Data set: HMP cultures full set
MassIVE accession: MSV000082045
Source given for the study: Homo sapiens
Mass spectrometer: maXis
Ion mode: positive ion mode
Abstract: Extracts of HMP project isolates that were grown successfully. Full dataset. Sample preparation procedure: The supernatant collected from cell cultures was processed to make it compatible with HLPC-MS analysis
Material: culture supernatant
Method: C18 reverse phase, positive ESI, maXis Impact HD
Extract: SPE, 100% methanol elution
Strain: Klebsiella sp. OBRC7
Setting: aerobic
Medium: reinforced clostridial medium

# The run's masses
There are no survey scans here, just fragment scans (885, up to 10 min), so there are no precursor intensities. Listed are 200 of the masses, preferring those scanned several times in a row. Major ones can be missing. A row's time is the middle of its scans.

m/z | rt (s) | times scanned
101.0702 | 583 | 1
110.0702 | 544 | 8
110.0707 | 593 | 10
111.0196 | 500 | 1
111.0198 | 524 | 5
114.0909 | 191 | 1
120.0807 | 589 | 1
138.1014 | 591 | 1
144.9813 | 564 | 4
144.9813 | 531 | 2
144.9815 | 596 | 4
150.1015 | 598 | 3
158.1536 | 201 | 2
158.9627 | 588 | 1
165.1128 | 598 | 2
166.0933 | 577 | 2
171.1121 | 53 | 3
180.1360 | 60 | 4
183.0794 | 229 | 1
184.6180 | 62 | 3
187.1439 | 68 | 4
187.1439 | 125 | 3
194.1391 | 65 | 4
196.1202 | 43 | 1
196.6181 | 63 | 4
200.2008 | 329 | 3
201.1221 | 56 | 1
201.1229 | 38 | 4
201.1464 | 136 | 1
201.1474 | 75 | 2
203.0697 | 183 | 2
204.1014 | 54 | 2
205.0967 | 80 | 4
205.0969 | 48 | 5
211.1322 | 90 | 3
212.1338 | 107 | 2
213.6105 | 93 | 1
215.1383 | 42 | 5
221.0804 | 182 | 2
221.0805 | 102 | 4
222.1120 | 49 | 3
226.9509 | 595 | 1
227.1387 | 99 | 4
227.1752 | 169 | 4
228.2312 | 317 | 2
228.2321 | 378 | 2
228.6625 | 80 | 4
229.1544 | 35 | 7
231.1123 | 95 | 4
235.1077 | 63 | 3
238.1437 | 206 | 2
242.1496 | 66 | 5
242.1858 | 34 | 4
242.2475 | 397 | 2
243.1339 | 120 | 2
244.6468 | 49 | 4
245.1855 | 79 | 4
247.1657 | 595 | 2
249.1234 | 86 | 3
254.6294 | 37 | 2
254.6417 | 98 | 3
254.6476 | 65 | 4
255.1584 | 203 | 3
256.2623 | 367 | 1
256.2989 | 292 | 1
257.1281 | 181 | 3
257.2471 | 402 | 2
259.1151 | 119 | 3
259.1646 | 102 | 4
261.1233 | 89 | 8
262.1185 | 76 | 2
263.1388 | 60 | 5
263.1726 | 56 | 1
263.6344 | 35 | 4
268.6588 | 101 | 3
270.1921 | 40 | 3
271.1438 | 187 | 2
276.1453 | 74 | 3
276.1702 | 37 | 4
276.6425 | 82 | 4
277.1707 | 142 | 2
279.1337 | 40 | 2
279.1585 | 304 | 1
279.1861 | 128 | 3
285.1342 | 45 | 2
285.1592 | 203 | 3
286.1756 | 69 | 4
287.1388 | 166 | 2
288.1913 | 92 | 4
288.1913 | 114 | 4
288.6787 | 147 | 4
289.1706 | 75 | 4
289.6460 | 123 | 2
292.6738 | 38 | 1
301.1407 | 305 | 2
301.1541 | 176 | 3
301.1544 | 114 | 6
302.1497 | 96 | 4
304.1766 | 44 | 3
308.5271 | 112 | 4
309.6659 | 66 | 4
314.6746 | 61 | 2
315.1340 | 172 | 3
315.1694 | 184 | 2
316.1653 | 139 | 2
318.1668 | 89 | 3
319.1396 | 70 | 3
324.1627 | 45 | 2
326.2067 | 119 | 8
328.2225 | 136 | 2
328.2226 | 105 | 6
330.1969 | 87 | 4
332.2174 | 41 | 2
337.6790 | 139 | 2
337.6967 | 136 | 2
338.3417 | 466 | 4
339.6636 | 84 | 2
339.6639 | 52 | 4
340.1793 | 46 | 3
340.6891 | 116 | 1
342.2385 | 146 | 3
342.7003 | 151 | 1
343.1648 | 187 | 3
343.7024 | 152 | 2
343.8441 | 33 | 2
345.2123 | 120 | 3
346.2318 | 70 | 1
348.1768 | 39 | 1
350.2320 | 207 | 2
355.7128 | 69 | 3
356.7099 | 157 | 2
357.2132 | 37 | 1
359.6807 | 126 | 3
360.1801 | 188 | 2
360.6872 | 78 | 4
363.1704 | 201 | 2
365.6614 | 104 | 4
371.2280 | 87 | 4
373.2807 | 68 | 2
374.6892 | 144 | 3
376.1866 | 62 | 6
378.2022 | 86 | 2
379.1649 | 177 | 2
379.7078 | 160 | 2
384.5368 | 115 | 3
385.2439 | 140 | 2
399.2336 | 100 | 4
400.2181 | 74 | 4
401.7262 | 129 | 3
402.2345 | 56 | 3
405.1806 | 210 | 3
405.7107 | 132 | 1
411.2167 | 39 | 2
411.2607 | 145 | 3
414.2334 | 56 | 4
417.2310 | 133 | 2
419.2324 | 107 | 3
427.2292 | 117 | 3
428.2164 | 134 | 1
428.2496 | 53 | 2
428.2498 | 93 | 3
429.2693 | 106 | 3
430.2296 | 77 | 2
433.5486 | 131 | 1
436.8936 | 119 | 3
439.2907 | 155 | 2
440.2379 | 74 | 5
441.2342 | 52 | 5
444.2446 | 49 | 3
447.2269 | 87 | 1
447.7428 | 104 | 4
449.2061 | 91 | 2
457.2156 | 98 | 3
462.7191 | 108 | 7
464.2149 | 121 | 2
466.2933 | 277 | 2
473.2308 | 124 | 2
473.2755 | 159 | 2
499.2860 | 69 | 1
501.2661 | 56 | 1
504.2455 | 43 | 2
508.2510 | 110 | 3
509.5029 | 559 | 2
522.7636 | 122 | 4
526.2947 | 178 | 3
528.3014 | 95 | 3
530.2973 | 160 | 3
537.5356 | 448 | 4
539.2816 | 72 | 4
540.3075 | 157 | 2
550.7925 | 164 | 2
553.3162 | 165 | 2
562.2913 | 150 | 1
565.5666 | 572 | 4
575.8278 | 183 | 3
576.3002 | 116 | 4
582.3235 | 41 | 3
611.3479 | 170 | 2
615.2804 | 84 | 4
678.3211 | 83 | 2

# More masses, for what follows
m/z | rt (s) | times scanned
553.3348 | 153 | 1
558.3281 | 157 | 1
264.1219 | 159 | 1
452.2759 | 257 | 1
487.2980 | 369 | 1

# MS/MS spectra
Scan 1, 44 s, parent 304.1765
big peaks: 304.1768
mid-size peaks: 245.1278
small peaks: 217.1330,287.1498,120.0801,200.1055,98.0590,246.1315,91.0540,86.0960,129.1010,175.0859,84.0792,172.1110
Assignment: [M+H]+ of C15H21N5O2; probably N=C(N)NCCCC1NC(=O)C(Cc2ccccc2)NC1=O or a near isomer. Likely class: Carboxylic acids and derivatives.
Peak formulas, by exact mass: m/z 304.1768 precursor; m/z 287.1498 C15H19N4O2+ (loss of NH3); m/z 245.1278 C14H17N2O2+ (loss of CH5N3); m/z 217.1330 C13H17N2O+ (loss of C2H5N3O); m/z 200.1055 C13H14NO+; m/z 175.0859 C10H11N2O+; m/z 172.1110 C12H14N+; m/z 98.0590 C5H8NO+; m/z 91.0540 C7H7+; m/z 86.0960 C5H12N+

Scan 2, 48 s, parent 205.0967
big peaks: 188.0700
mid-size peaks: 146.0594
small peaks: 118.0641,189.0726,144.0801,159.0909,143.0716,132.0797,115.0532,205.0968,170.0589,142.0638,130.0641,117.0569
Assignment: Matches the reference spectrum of Tryptophan. Formula C11H12N2O2, ion [M+H]+, structure NC(Cc1c[nH]c2ccccc12)C(=O)O. The spectrum does not separate it from O=C(O)CNCc1c[nH]c2ccccc12. (Organoheterocyclic compounds / Indoles and derivatives).
Peak formulas, by exact mass: m/z 205.0968 precursor; m/z 188.0700 C11H10NO2+ (loss of NH3); m/z 170.0589 C11H8NO+ (loss of H2O + NH3); m/z 159.0909 C10H11N2+ (loss of CH2O2); m/z 146.0594 C9H8NO+ (loss of C2H5NO); m/z 144.0801 C10H10N+ (loss of CH3NO2); m/z 142.0638 C10H8N+ (loss of CH5NO2); m/z 132.0797 C9H10N+ (loss of C2H3NO2); m/z 130.0641 C9H8N+ (loss of C2H5NO2); m/z 118.0641 C8H8N+ (loss of C3H5NO2); m/z 115.0532 C9H7+ (loss of C2H6N2O2)

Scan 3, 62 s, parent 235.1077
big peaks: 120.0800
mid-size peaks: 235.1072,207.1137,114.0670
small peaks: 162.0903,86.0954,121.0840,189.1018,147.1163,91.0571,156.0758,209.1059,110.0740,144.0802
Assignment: [M+H]+ of C12H14N2O3; probably CYCLO(-PHE-SER), O=C1NC(Cc2ccccc2)C(=O)NC1CO or a near isomer. Likely class: Carboxylic acids and derivatives.
Peak formulas, by exact mass: m/z 235.1072 precursor; m/z 207.1137 C11H15N2O2+ (loss of CO); m/z 189.1018 C11H13N2O+ (loss of CH2O2); m/z 162.0903 C10H12NO+ (loss of C2H3NO2); m/z 147.1163 C11H15+ (loss of CN2O3); m/z 144.0802 C10H10N+ (loss of C2H5NO3)

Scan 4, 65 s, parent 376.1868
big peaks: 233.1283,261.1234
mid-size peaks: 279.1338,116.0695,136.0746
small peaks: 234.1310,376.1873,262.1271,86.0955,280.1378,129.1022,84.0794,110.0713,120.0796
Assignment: [M+H]+ of C19H25N3O5; probably Pro-Tyr-Pro, O=C(NC(Cc1ccc(O)cc1)C(=O)N1CCCC1C(=O)O)C1CCCN1 or a near isomer.
Peak formulas, by exact mass: m/z 376.1873 precursor; m/z 279.1338 C14H19N2O4+ (loss of C5H7NO); m/z 261.1234 C14H17N2O3+; m/z 233.1283 C13H17N2O2+; m/z 136.0746 C8H10NO+; m/z 116.0695 C5H10NO2+

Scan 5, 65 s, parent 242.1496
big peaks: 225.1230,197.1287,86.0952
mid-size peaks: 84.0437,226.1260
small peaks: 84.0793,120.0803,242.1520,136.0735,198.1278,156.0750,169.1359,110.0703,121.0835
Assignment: Tentatively CC(C)CC1NC(=O)C(CCC(N)=O)NC1=O or a related isomer (C11H19N3O3, [M+H]+). Likely class: Carboxylic acids and derivatives.
Peak formulas, by exact mass: m/z 242.1520 precursor; m/z 225.1230 C11H17N2O3+ (loss of NH3); m/z 197.1287 C10H17N2O2+ (loss of CH3NO); m/z 110.0703 C5H8N3+; m/z 86.0952 C5H12N+; m/z 84.0793 C5H10N+; m/z 84.0437 C4H6NO+

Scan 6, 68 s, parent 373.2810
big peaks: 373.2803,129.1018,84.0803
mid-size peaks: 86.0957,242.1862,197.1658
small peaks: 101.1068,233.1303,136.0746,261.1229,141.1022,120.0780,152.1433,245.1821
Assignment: Tentatively Lys-Ile-Leu, CCC(C)C(NC(=O)C(N)CCCCN)C(=O)NC(CC(C)C)C(=O)O or a related isomer (C18H36N4O4, [M+H]+).
Peak formulas, by exact mass: m/z 373.2803 precursor; m/z 242.1862 C12H24N3O2+; m/z 152.1433 C10H18N+; m/z 141.1022 C7H13N2O+; m/z 136.0746 C8H10NO+; m/z 101.1068 C5H13N2+; m/z 86.0957 C5H12N+; m/z 84.0803 C5H10N+

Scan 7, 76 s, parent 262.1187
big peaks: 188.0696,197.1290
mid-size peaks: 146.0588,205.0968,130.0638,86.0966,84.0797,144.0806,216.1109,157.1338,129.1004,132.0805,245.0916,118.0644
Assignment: Tentatively Glycyl-tryptophan, NCC(=O)NC(Cc1c[nH]c2ccccc12)C(=O)O or a related isomer (C13H15N3O3, [M+H]+).
Peak formulas, by exact mass: m/z 245.0916 C13H13N2O3+ (loss of NH3); m/z 216.1109 C12H14N3O+ (loss of CH2O2); m/z 205.0968 C11H13N2O2+ (loss of C2H3NO); m/z 188.0696 C11H10NO2+ (loss of C2H6N2O); m/z 146.0588 C9H8NO+; m/z 144.0806 C10H10N+; m/z 132.0805 C9H10N+; m/z 130.0638 C9H8N+; m/z 118.0644 C8H8N+; m/z 86.0966 C5H12N+; m/z 84.0797 C5H10N+

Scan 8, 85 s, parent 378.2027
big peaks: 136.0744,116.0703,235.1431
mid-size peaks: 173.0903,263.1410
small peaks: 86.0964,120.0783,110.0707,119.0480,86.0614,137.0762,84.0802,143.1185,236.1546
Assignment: Tentatively Tyr-Val-Pro, CC(C)C(NC(=O)C(N)Cc1ccc(O)cc1)C(=O)N1CCCC1C(=O)O or a related isomer (C19H27N3O5, [M+H]+). Likely class: Carboxylic acids and derivatives.
Peak formulas, by exact mass: m/z 263.1410 C17H17N3+•; m/z 235.1431 C13H19N2O2+; m/z 173.0903 C7H13N2O3+; m/z 143.1185 C7H15N2O+; m/z 136.0744 C8H10NO+; m/z 119.0480 C8H7O+; m/z 116.0703 C5H10NO2+; m/z 110.0707 C5H8N3+; m/z 86.0964 C5H12N+; m/z 84.0802 C5H10N+

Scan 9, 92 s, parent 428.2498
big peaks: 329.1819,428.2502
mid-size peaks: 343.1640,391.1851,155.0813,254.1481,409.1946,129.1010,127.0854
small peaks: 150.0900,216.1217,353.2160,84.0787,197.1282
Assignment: [M+H]+ of C19H33N5O6; probably CC(C)C(N)C(=O)N1CCCC1C(=O)NCC(=O)NC(C(=O)NCC(=O)O)C(C)C or a near isomer. Likely class: Polypeptides.
Peak formulas, by exact mass: m/z 428.2502 precursor; m/z 353.2160 C17H29N4O4+ (loss of C2H5NO2); m/z 329.1819 C14H25N4O5+ (loss of C5H9NO); m/z 254.1481 C12H20N3O3+; m/z 216.1217 C10H18NO4+; m/z 197.1282 C10H17N2O2+; m/z 155.0813 C7H11N2O2+; m/z 150.0900 C9H12NO+; m/z 127.0854 C6H11N2O+

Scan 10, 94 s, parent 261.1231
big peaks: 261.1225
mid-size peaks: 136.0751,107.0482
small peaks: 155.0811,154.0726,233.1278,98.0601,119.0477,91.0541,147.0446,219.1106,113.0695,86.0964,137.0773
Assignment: Formula C14H16N2O3, ion [M+H]+. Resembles cyclo(tyrosyl-prolyl) (N1=C(O)C2CCCN2C(=O)C1Cc1ccc(O)cc1) but not peak for peak; possibly an isomer. Compound class: Organic acids and derivatives > Carboxylic acids and derivatives.
Peak formulas, by exact mass: m/z 261.1225 precursor; m/z 233.1278 C13H17N2O2+ (loss of CO); m/z 155.0811 C7H11N2O2+; m/z 154.0726 C7H10N2O2+•; m/z 147.0446 C9H7O2+; m/z 136.0751 C8H10NO+; m/z 119.0477 C8H7O+; m/z 113.0695 C5H9N2O+; m/z 107.0482 C7H7O+; m/z 98.0601 C5H8NO+; m/z 91.0541 C7H7+

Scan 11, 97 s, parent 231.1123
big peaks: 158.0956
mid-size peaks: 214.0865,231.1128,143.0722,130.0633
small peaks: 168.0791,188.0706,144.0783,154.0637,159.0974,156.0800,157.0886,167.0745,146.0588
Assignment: C13H14N2O2, seen as [M+H]+. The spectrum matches Tetrahydroharman-3-carboxylic acid, CC1NC(C(=O)O)Cc2c1[nH]c1ccccc21 (MSI level 2). Class: Harmala alkaloids.
Peak formulas, by exact mass: m/z 231.1128 precursor; m/z 214.0865 C13H12NO2+ (loss of NH3); m/z 188.0706 C11H10NO2+ (loss of C2H5N); m/z 168.0791 C12H10N+ (loss of CH5NO2); m/z 158.0956 C11H12N+ (loss of C2H3NO2); m/z 156.0800 C11H10N+ (loss of C2H5NO2); m/z 154.0637 C11H8N+ (loss of C2H7NO2); m/z 146.0588 C9H8NO+ (loss of C4H7NO); m/z 143.0722 C10H9N+•

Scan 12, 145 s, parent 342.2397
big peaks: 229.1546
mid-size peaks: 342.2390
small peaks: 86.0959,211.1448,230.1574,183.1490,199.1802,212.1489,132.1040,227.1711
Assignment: C17H31N3O4, seen as [M+H]+. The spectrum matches diprotin A, O=C(O)C(NC(=O)C1CCCN1C(=O)C(N)C(C)CC)C(C)CC (MSI level 2). No standard was run, so an isomer is possible. Belongs to Carboxylic acids and derivatives.
Peak formulas, by exact mass: m/z 342.2390 precursor; m/z 229.1546 C11H21N2O3+; m/z 211.1448 C11H19N2O2+; m/z 183.1490 C10H19N2O+; m/z 86.0959 C5H12N+

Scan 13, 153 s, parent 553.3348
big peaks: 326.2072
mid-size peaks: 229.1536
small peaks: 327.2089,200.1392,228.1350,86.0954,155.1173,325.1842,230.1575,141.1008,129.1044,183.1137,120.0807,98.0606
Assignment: Tentatively CCC(C)C(NC(=O)C(N)CC(N)=O)C(=O)N1CCCC1C(=O)N1CCCC1C(=O)NC(CC(C)C)C(=O)O or a related isomer (C26H44N6O7, [M+H]+).
Peak formulas, by exact mass: m/z 326.2072 C16H28N3O4+; m/z 229.1536 C11H21N2O3+; m/z 200.1392 C9H18N3O2+; m/z 155.1173 C8H15N2O+; m/z 86.0954 C5H12N+

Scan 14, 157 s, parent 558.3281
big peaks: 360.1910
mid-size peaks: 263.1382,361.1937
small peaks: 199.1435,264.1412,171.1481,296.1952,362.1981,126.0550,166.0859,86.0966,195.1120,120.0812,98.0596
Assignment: [M+H]+ of C29H43N5O6; probably CC(C)C(N)C(=O)NC(C(=O)N1CCCC1C(=O)N1CCCC1C(=O)NC(Cc1ccccc1)C(=O)O)C(C)C or a near isomer. Likely class: Polypeptides.
Peak formulas, by exact mass: m/z 360.1910 C19H26N3O4+; m/z 263.1382 C14H19N2O3+

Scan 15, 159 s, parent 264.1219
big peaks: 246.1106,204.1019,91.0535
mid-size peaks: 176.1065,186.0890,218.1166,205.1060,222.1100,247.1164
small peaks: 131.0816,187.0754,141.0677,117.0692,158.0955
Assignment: Likely 5-acetamido-4-oxo-6-phenylhexanoic acid, CC(=O)NC(Cc1ccccc1)C(=O)CCC(=O)O (C14H17NO4, [M+H]+).
Peak formulas, by exact mass: m/z 246.1106 C14H16NO3+ (loss of H2O); m/z 218.1166 C13H16NO2+ (loss of CH2O2); m/z 204.1019 C12H14NO2+ (loss of C2H4O2); m/z 187.0754 C12H11O2+ (loss of C2H7NO2); m/z 176.1065 C11H14NO+ (loss of C3H4O3); m/z 158.0955 C11H12N+; m/z 117.0692 C9H9+; m/z 91.0535 C7H7+ benzyl/tropylium
Structure candidates for C14H17NO4 [M+H]+, most likely first: 5-acetamido-4-oxo-6-phenylhexanoic acid, CC(=O)NC(Cc1ccccc1)C(=O)CCC(=O)O, p=0.71; other, p=0.29

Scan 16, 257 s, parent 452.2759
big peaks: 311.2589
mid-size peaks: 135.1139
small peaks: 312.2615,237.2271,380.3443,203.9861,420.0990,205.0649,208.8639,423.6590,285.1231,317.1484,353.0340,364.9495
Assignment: [M+H]+ of LPE 16:1, C21H42NO7P (rule-based lipid annotation).
Peak formulas, by exact mass: m/z 311.2589 C19H35O3+

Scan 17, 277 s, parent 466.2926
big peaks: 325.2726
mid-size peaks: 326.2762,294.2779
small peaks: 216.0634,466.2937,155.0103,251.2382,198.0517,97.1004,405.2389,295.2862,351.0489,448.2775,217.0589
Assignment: Fragments are those of a lysophosphatidylethanolamine. Mass fits LPE 17:1, C22H44NO7P, as [M+H]+.
Peak formulas, by exact mass: m/z 466.2937 precursor; m/z 325.2726 C20H37O3+; m/z 294.2779 C19H36NO+; m/z 155.0103 C3H8O5P+

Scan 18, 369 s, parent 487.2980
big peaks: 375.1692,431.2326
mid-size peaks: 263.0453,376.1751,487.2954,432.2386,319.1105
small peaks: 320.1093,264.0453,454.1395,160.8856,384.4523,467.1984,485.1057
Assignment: [M+H]+ of C29H43O4P; best candidate, uncertain: CC(C)(C)c1cc2c(c(C(C)(C)C)c1)OP(=O)(O)Oc1c(cc(C(C)(C)C)cc1C(C)(C)C)C2. Likely class: Organic phosphoric acids and derivatives.
Peak formulas, by exact mass: m/z 487.2954 precursor; m/z 431.2326 C25H36O4P+ (loss of C4H8); m/z 375.1692 C21H28O4P+; m/z 319.1105 C17H20O4P+; m/z 263.0453 C13H12O4P+
Structure candidates for C29H43O4P [M+H]+, most likely first: CC(C)(C)c1cc2c(c(C(C)(C)C)c1)OP(=O)(O)Oc1c(cc(C(C)(C)C)cc1C(C)(C)C)C2, p=0.54; COP1(=O)Oc2c(cc(C(C)(C)C)cc2C(C)(C)C)-c2cc(C(C)(C)C)cc(C(C)(C)C)c2O1, p=0.03; CC(C)(C)c1cc(C(C)(C)C)c2cc1Cc1cc(c(C(C)(C)C)cc1C(C)(C)C)OP(=O)(O)O2, p=0.03; other, p=0.40

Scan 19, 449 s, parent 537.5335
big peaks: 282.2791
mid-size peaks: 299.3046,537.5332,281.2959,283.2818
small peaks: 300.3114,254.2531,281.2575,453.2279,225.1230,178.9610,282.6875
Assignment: Tentatively N-[2-(hexadecanoylamino)ethyl]hexadecanamide, CCCCCCCCCCCCCCCC(=O)NCCNC(=O)CCCCCCCCCCCCCCC or a related isomer (C34H68N2O2, [M+H]+). Likely class: Fatty Acyls.
Peak formulas, by exact mass: m/z 537.5332 precursor; m/z 299.3046 C18H39N2O+; m/z 282.2791 C18H36NO+; m/z 281.2959 C18H37N2+

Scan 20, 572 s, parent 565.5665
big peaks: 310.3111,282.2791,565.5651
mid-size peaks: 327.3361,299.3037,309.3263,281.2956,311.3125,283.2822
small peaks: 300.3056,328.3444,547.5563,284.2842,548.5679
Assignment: [M+H]+ of C36H72N2O2; probably N-[2-(hexadecanoylamino)ethyl]octadecanamide, CCCCCCCCCCCCCCCCCC(=O)NCCNC(=O)CCCCCCCCCCCCCCC or a near isomer.
Peak formulas, by exact mass: m/z 565.5651 precursor; m/z 327.3361 C20H43N2O+; m/z 310.3111 C20H40NO+; m/z 309.3263 C20H41N2+; m/z 299.3037 C18H39N2O+; m/z 282.2791 C18H36NO+; m/z 281.2956 C18H37N2+

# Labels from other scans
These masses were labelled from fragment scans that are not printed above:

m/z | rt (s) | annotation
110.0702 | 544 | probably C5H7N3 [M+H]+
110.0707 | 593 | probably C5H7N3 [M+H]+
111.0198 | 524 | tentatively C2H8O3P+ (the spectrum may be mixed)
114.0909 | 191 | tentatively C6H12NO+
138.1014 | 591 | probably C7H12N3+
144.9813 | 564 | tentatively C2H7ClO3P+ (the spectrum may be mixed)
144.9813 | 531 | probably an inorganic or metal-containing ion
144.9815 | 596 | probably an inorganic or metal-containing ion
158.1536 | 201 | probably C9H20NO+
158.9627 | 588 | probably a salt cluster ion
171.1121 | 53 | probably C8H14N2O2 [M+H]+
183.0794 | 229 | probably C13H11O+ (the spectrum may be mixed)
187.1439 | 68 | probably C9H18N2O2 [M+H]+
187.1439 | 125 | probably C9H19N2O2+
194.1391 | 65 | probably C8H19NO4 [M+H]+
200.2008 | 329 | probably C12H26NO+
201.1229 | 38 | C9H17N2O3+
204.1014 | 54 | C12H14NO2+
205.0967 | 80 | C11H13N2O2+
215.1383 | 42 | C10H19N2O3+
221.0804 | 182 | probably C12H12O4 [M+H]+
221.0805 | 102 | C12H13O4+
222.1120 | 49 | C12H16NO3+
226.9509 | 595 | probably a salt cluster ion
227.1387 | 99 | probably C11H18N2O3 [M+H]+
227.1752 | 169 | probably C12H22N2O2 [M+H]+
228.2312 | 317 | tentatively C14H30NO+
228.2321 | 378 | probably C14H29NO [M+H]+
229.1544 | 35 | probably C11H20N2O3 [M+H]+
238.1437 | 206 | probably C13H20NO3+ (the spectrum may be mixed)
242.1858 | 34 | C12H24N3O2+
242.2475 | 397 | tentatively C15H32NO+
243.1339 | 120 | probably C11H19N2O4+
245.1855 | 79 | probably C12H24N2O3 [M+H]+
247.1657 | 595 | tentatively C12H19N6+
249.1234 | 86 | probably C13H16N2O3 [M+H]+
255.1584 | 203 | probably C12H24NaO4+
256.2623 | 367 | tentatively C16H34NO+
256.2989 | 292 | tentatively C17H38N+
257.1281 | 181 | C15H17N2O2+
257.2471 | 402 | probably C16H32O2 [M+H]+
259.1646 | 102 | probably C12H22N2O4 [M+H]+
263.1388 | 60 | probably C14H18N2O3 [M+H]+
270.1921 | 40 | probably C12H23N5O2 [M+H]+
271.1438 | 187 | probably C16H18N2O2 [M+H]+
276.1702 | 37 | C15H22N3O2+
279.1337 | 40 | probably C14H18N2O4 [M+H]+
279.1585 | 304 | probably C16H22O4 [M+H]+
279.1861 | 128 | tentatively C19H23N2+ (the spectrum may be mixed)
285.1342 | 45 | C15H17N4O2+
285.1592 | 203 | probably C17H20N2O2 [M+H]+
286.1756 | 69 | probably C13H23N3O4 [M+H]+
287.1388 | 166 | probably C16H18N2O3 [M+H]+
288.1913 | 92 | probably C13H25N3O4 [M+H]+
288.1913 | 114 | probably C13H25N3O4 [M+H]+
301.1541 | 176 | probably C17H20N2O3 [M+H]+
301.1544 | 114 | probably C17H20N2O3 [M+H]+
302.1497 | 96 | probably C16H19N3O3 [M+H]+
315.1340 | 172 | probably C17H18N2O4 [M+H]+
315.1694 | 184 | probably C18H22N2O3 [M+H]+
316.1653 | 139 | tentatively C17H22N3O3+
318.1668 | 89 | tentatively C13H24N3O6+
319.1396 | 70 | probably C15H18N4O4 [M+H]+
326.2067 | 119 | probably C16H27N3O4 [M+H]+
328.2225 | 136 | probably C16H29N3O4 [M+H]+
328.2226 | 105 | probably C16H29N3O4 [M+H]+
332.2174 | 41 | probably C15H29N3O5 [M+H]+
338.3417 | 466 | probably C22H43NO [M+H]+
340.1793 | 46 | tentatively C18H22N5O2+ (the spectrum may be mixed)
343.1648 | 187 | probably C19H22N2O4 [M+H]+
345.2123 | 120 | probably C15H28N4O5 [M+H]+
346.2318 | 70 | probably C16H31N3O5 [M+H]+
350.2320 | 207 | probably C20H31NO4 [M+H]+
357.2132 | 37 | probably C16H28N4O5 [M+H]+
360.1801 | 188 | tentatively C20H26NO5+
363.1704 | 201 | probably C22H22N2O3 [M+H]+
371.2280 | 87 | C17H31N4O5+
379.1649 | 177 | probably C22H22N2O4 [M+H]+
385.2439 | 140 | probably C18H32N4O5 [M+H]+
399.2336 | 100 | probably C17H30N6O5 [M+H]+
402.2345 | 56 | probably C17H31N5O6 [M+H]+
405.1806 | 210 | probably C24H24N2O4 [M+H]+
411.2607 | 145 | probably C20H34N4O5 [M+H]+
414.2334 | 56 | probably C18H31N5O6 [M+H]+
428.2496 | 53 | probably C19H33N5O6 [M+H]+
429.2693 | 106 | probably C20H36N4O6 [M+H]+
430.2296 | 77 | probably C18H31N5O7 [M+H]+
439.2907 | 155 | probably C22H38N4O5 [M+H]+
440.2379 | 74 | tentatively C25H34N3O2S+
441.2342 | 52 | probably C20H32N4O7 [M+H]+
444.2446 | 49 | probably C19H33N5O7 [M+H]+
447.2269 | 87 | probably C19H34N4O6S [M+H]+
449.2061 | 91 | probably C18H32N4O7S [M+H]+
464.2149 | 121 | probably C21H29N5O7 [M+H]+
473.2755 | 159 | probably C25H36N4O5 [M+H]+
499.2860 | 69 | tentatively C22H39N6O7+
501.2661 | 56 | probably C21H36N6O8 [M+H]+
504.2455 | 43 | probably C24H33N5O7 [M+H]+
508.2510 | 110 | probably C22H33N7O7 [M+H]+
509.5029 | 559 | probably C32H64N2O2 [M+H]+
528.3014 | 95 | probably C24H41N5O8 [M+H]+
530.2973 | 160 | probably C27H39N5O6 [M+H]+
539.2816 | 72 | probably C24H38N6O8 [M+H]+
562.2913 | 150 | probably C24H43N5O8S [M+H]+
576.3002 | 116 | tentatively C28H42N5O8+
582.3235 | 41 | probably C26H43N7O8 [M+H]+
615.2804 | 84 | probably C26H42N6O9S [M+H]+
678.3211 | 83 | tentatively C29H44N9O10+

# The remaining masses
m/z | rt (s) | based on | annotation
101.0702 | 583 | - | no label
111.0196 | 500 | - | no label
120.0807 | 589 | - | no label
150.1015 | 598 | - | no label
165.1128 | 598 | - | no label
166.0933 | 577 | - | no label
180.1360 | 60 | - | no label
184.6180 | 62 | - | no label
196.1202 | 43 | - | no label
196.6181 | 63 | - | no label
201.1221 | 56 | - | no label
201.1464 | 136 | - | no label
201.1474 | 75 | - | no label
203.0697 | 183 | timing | probably [M+H-H2O]+ of the molecule that gives 221.0804 (C12H12O4)
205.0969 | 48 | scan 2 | putatively Tryptophan or an isomer, C11H12N2O2 [M+H]+
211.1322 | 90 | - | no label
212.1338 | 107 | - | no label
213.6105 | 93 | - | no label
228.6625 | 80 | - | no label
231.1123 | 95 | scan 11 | putatively Tetrahydroharman-3-carboxylic acid, C13H14N2O2 [M+H]+
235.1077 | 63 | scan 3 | likely CYCLO(-PHE-SER) or an isomer, C12H14N2O3 [M+H]+
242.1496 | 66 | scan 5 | tentatively CC(C)CC1NC(=O)C(CCC(N)=O)NC1=O or an isomer, C11H19N3O3 [M+H]+
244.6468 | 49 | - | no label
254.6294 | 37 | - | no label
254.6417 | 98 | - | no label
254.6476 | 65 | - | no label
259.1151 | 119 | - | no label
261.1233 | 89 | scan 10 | tentatively cyclo(tyrosyl-prolyl) or an isomer, C14H16N2O3 [M+H]+
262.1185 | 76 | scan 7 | tentatively Glycyl-tryptophan or an isomer, C13H15N3O3 [M+H]+
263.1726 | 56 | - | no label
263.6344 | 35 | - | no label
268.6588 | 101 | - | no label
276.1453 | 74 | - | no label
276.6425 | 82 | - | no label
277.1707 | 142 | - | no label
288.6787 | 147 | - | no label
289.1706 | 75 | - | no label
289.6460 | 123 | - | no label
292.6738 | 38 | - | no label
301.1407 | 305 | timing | probably [M+Na]+ of the molecule that gives 279.1585 (C16H22O4)
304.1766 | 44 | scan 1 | likely N=C(N)NCCCC1NC(=O)C(Cc2ccccc2)NC1=O or an isomer, C15H21N5O2 [M+H]+
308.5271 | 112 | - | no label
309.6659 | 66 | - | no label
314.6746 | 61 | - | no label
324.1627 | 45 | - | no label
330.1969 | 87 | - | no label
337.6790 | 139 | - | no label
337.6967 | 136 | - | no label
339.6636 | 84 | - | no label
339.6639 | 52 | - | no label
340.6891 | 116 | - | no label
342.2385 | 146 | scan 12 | putatively diprotin A or an isomer, C17H31N3O4 [M+H]+
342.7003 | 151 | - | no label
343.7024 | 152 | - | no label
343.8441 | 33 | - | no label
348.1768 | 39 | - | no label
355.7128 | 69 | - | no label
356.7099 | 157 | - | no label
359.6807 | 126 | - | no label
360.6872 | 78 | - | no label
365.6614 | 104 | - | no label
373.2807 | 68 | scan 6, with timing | tentatively Lys-Ile-Leu or an isomer, C18H36N4O4 [M+H]+, though it may just be [2M+H]+ of the molecule that gives 187.1439 (C9H18N2O2)
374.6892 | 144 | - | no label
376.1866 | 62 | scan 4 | likely Pro-Tyr-Pro or an isomer, C19H25N3O5 [M+H]+
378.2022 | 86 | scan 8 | tentatively Tyr-Val-Pro or an isomer, C19H27N3O5 [M+H]+
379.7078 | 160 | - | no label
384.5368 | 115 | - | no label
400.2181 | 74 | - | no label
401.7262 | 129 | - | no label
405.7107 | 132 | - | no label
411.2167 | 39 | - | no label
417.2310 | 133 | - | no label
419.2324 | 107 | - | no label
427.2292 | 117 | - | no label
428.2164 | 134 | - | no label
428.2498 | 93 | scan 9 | likely CC(C)C(N)C(=O)N1CCCC1C(=O)NCC(=O)NC(C(=O)NCC(=O)O)C(C)C or an isomer, C19H33N5O6 [M+H]+
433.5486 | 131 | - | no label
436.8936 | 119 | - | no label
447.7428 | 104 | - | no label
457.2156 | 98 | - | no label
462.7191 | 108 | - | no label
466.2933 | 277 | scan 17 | LPE 17:1, C22H44NO7P [M+H]+
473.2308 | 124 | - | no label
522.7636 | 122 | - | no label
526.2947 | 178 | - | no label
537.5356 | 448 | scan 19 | tentatively N-[2-(hexadecanoylamino)ethyl]hexadecanamide or an isomer, C34H68N2O2 [M+H]+, usually a lab contaminant
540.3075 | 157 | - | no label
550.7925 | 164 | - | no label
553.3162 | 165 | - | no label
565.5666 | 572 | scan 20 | likely N-[2-(hexadecanoylamino)ethyl]octadecanamide or an isomer, C36H72N2O2 [M+H]+, usually a lab contaminant
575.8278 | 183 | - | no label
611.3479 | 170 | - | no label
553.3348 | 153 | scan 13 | tentatively CCC(C)C(NC(=O)C(N)CC(N)=O)C(=O)N1CCCC1C(=O)N1CCCC1C(=O)NC(CC(C)C)C(=O)O or an isomer, C26H44N6O7 [M+H]+
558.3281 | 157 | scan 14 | likely CC(C)C(N)C(=O)NC(C(=O)N1CCCC1C(=O)N1CCCC1C(=O)NC(Cc1ccccc1)C(=O)O)C(C)C or an isomer, C29H43N5O6 [M+H]+
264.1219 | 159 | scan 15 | likely 5-acetamido-4-oxo-6-phenylhexanoic acid, C14H17NO4 [M+H]+
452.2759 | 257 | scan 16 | LPE 16:1, C21H42NO7P [M+H]+
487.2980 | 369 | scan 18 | tentatively CC(C)(C)c1cc2c(c(C(C)(C)C)c1)OP(=O)(O)Oc1c(cc(C(C)(C)C)cc1C(C)(C)C)C2, C29H43O4P [M+H]+, usually a lab contaminant

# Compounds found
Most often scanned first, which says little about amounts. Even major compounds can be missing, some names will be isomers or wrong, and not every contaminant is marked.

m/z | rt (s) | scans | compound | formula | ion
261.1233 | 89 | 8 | tentatively cyclo(tyrosyl-prolyl) or an isomer | C14H16N2O3 | [M+H]+
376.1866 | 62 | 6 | likely Pro-Tyr-Pro or an isomer | C19H25N3O5 | [M+H]+
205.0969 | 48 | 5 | putatively Tryptophan or an isomer | C11H12N2O2 | [M+H]+
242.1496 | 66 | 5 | tentatively CC(C)CC1NC(=O)C(CCC(N)=O)NC1=O or an isomer | C11H19N3O3 | [M+H]+
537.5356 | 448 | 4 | tentatively N-[2-(hexadecanoylamino)ethyl]hexadecanamide or an isomer, usually a lab contaminant | C34H68N2O2 | [M+H]+
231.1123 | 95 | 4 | putatively Tetrahydroharman-3-carboxylic acid | C13H14N2O2 | [M+H]+
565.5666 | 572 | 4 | likely N-[2-(hexadecanoylamino)ethyl]octadecanamide or an isomer, usually a lab contaminant | C36H72N2O2 | [M+H]+
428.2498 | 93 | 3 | likely CC(C)C(N)C(=O)N1CCCC1C(=O)NCC(=O)NC(C(=O)NCC(=O)O)C(C)C or an isomer | C19H33N5O6 | [M+H]+
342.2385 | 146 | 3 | putatively diprotin A or an isomer | C17H31N3O4 | [M+H]+
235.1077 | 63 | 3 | likely CYCLO(-PHE-SER) or an isomer | C12H14N2O3 | [M+H]+
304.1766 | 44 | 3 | likely N=C(N)NCCCC1NC(=O)C(Cc2ccccc2)NC1=O or an isomer | C15H21N5O2 | [M+H]+
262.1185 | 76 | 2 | tentatively Glycyl-tryptophan or an isomer | C13H15N3O3 | [M+H]+
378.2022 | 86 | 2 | tentatively Tyr-Val-Pro or an isomer | C19H27N3O5 | [M+H]+
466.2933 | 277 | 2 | LPE 17:1 | C22H44NO7P | [M+H]+
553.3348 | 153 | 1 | tentatively CCC(C)C(NC(=O)C(N)CC(N)=O)C(=O)N1CCCC1C(=O)N1CCCC1C(=O)NC(CC(C)C)C(=O)O or an isomer | C26H44N6O7 | [M+H]+
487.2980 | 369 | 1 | tentatively CC(C)(C)c1cc2c(c(C(C)(C)C)c1)OP(=O)(O)Oc1c(cc(C(C)(C)C)cc1C(C)(C)C)C2, usually a lab contaminant | C29H43O4P | [M+H]+
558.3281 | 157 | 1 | likely CC(C)C(N)C(=O)NC(C(=O)N1CCCC1C(=O)N1CCCC1C(=O)NC(Cc1ccccc1)C(=O)O)C(C)C or an isomer | C29H43N5O6 | [M+H]+
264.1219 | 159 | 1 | likely 5-acetamido-4-oxo-6-phenylhexanoic acid | C14H17NO4 | [M+H]+
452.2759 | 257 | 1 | LPE 16:1 | C21H42NO7P | [M+H]+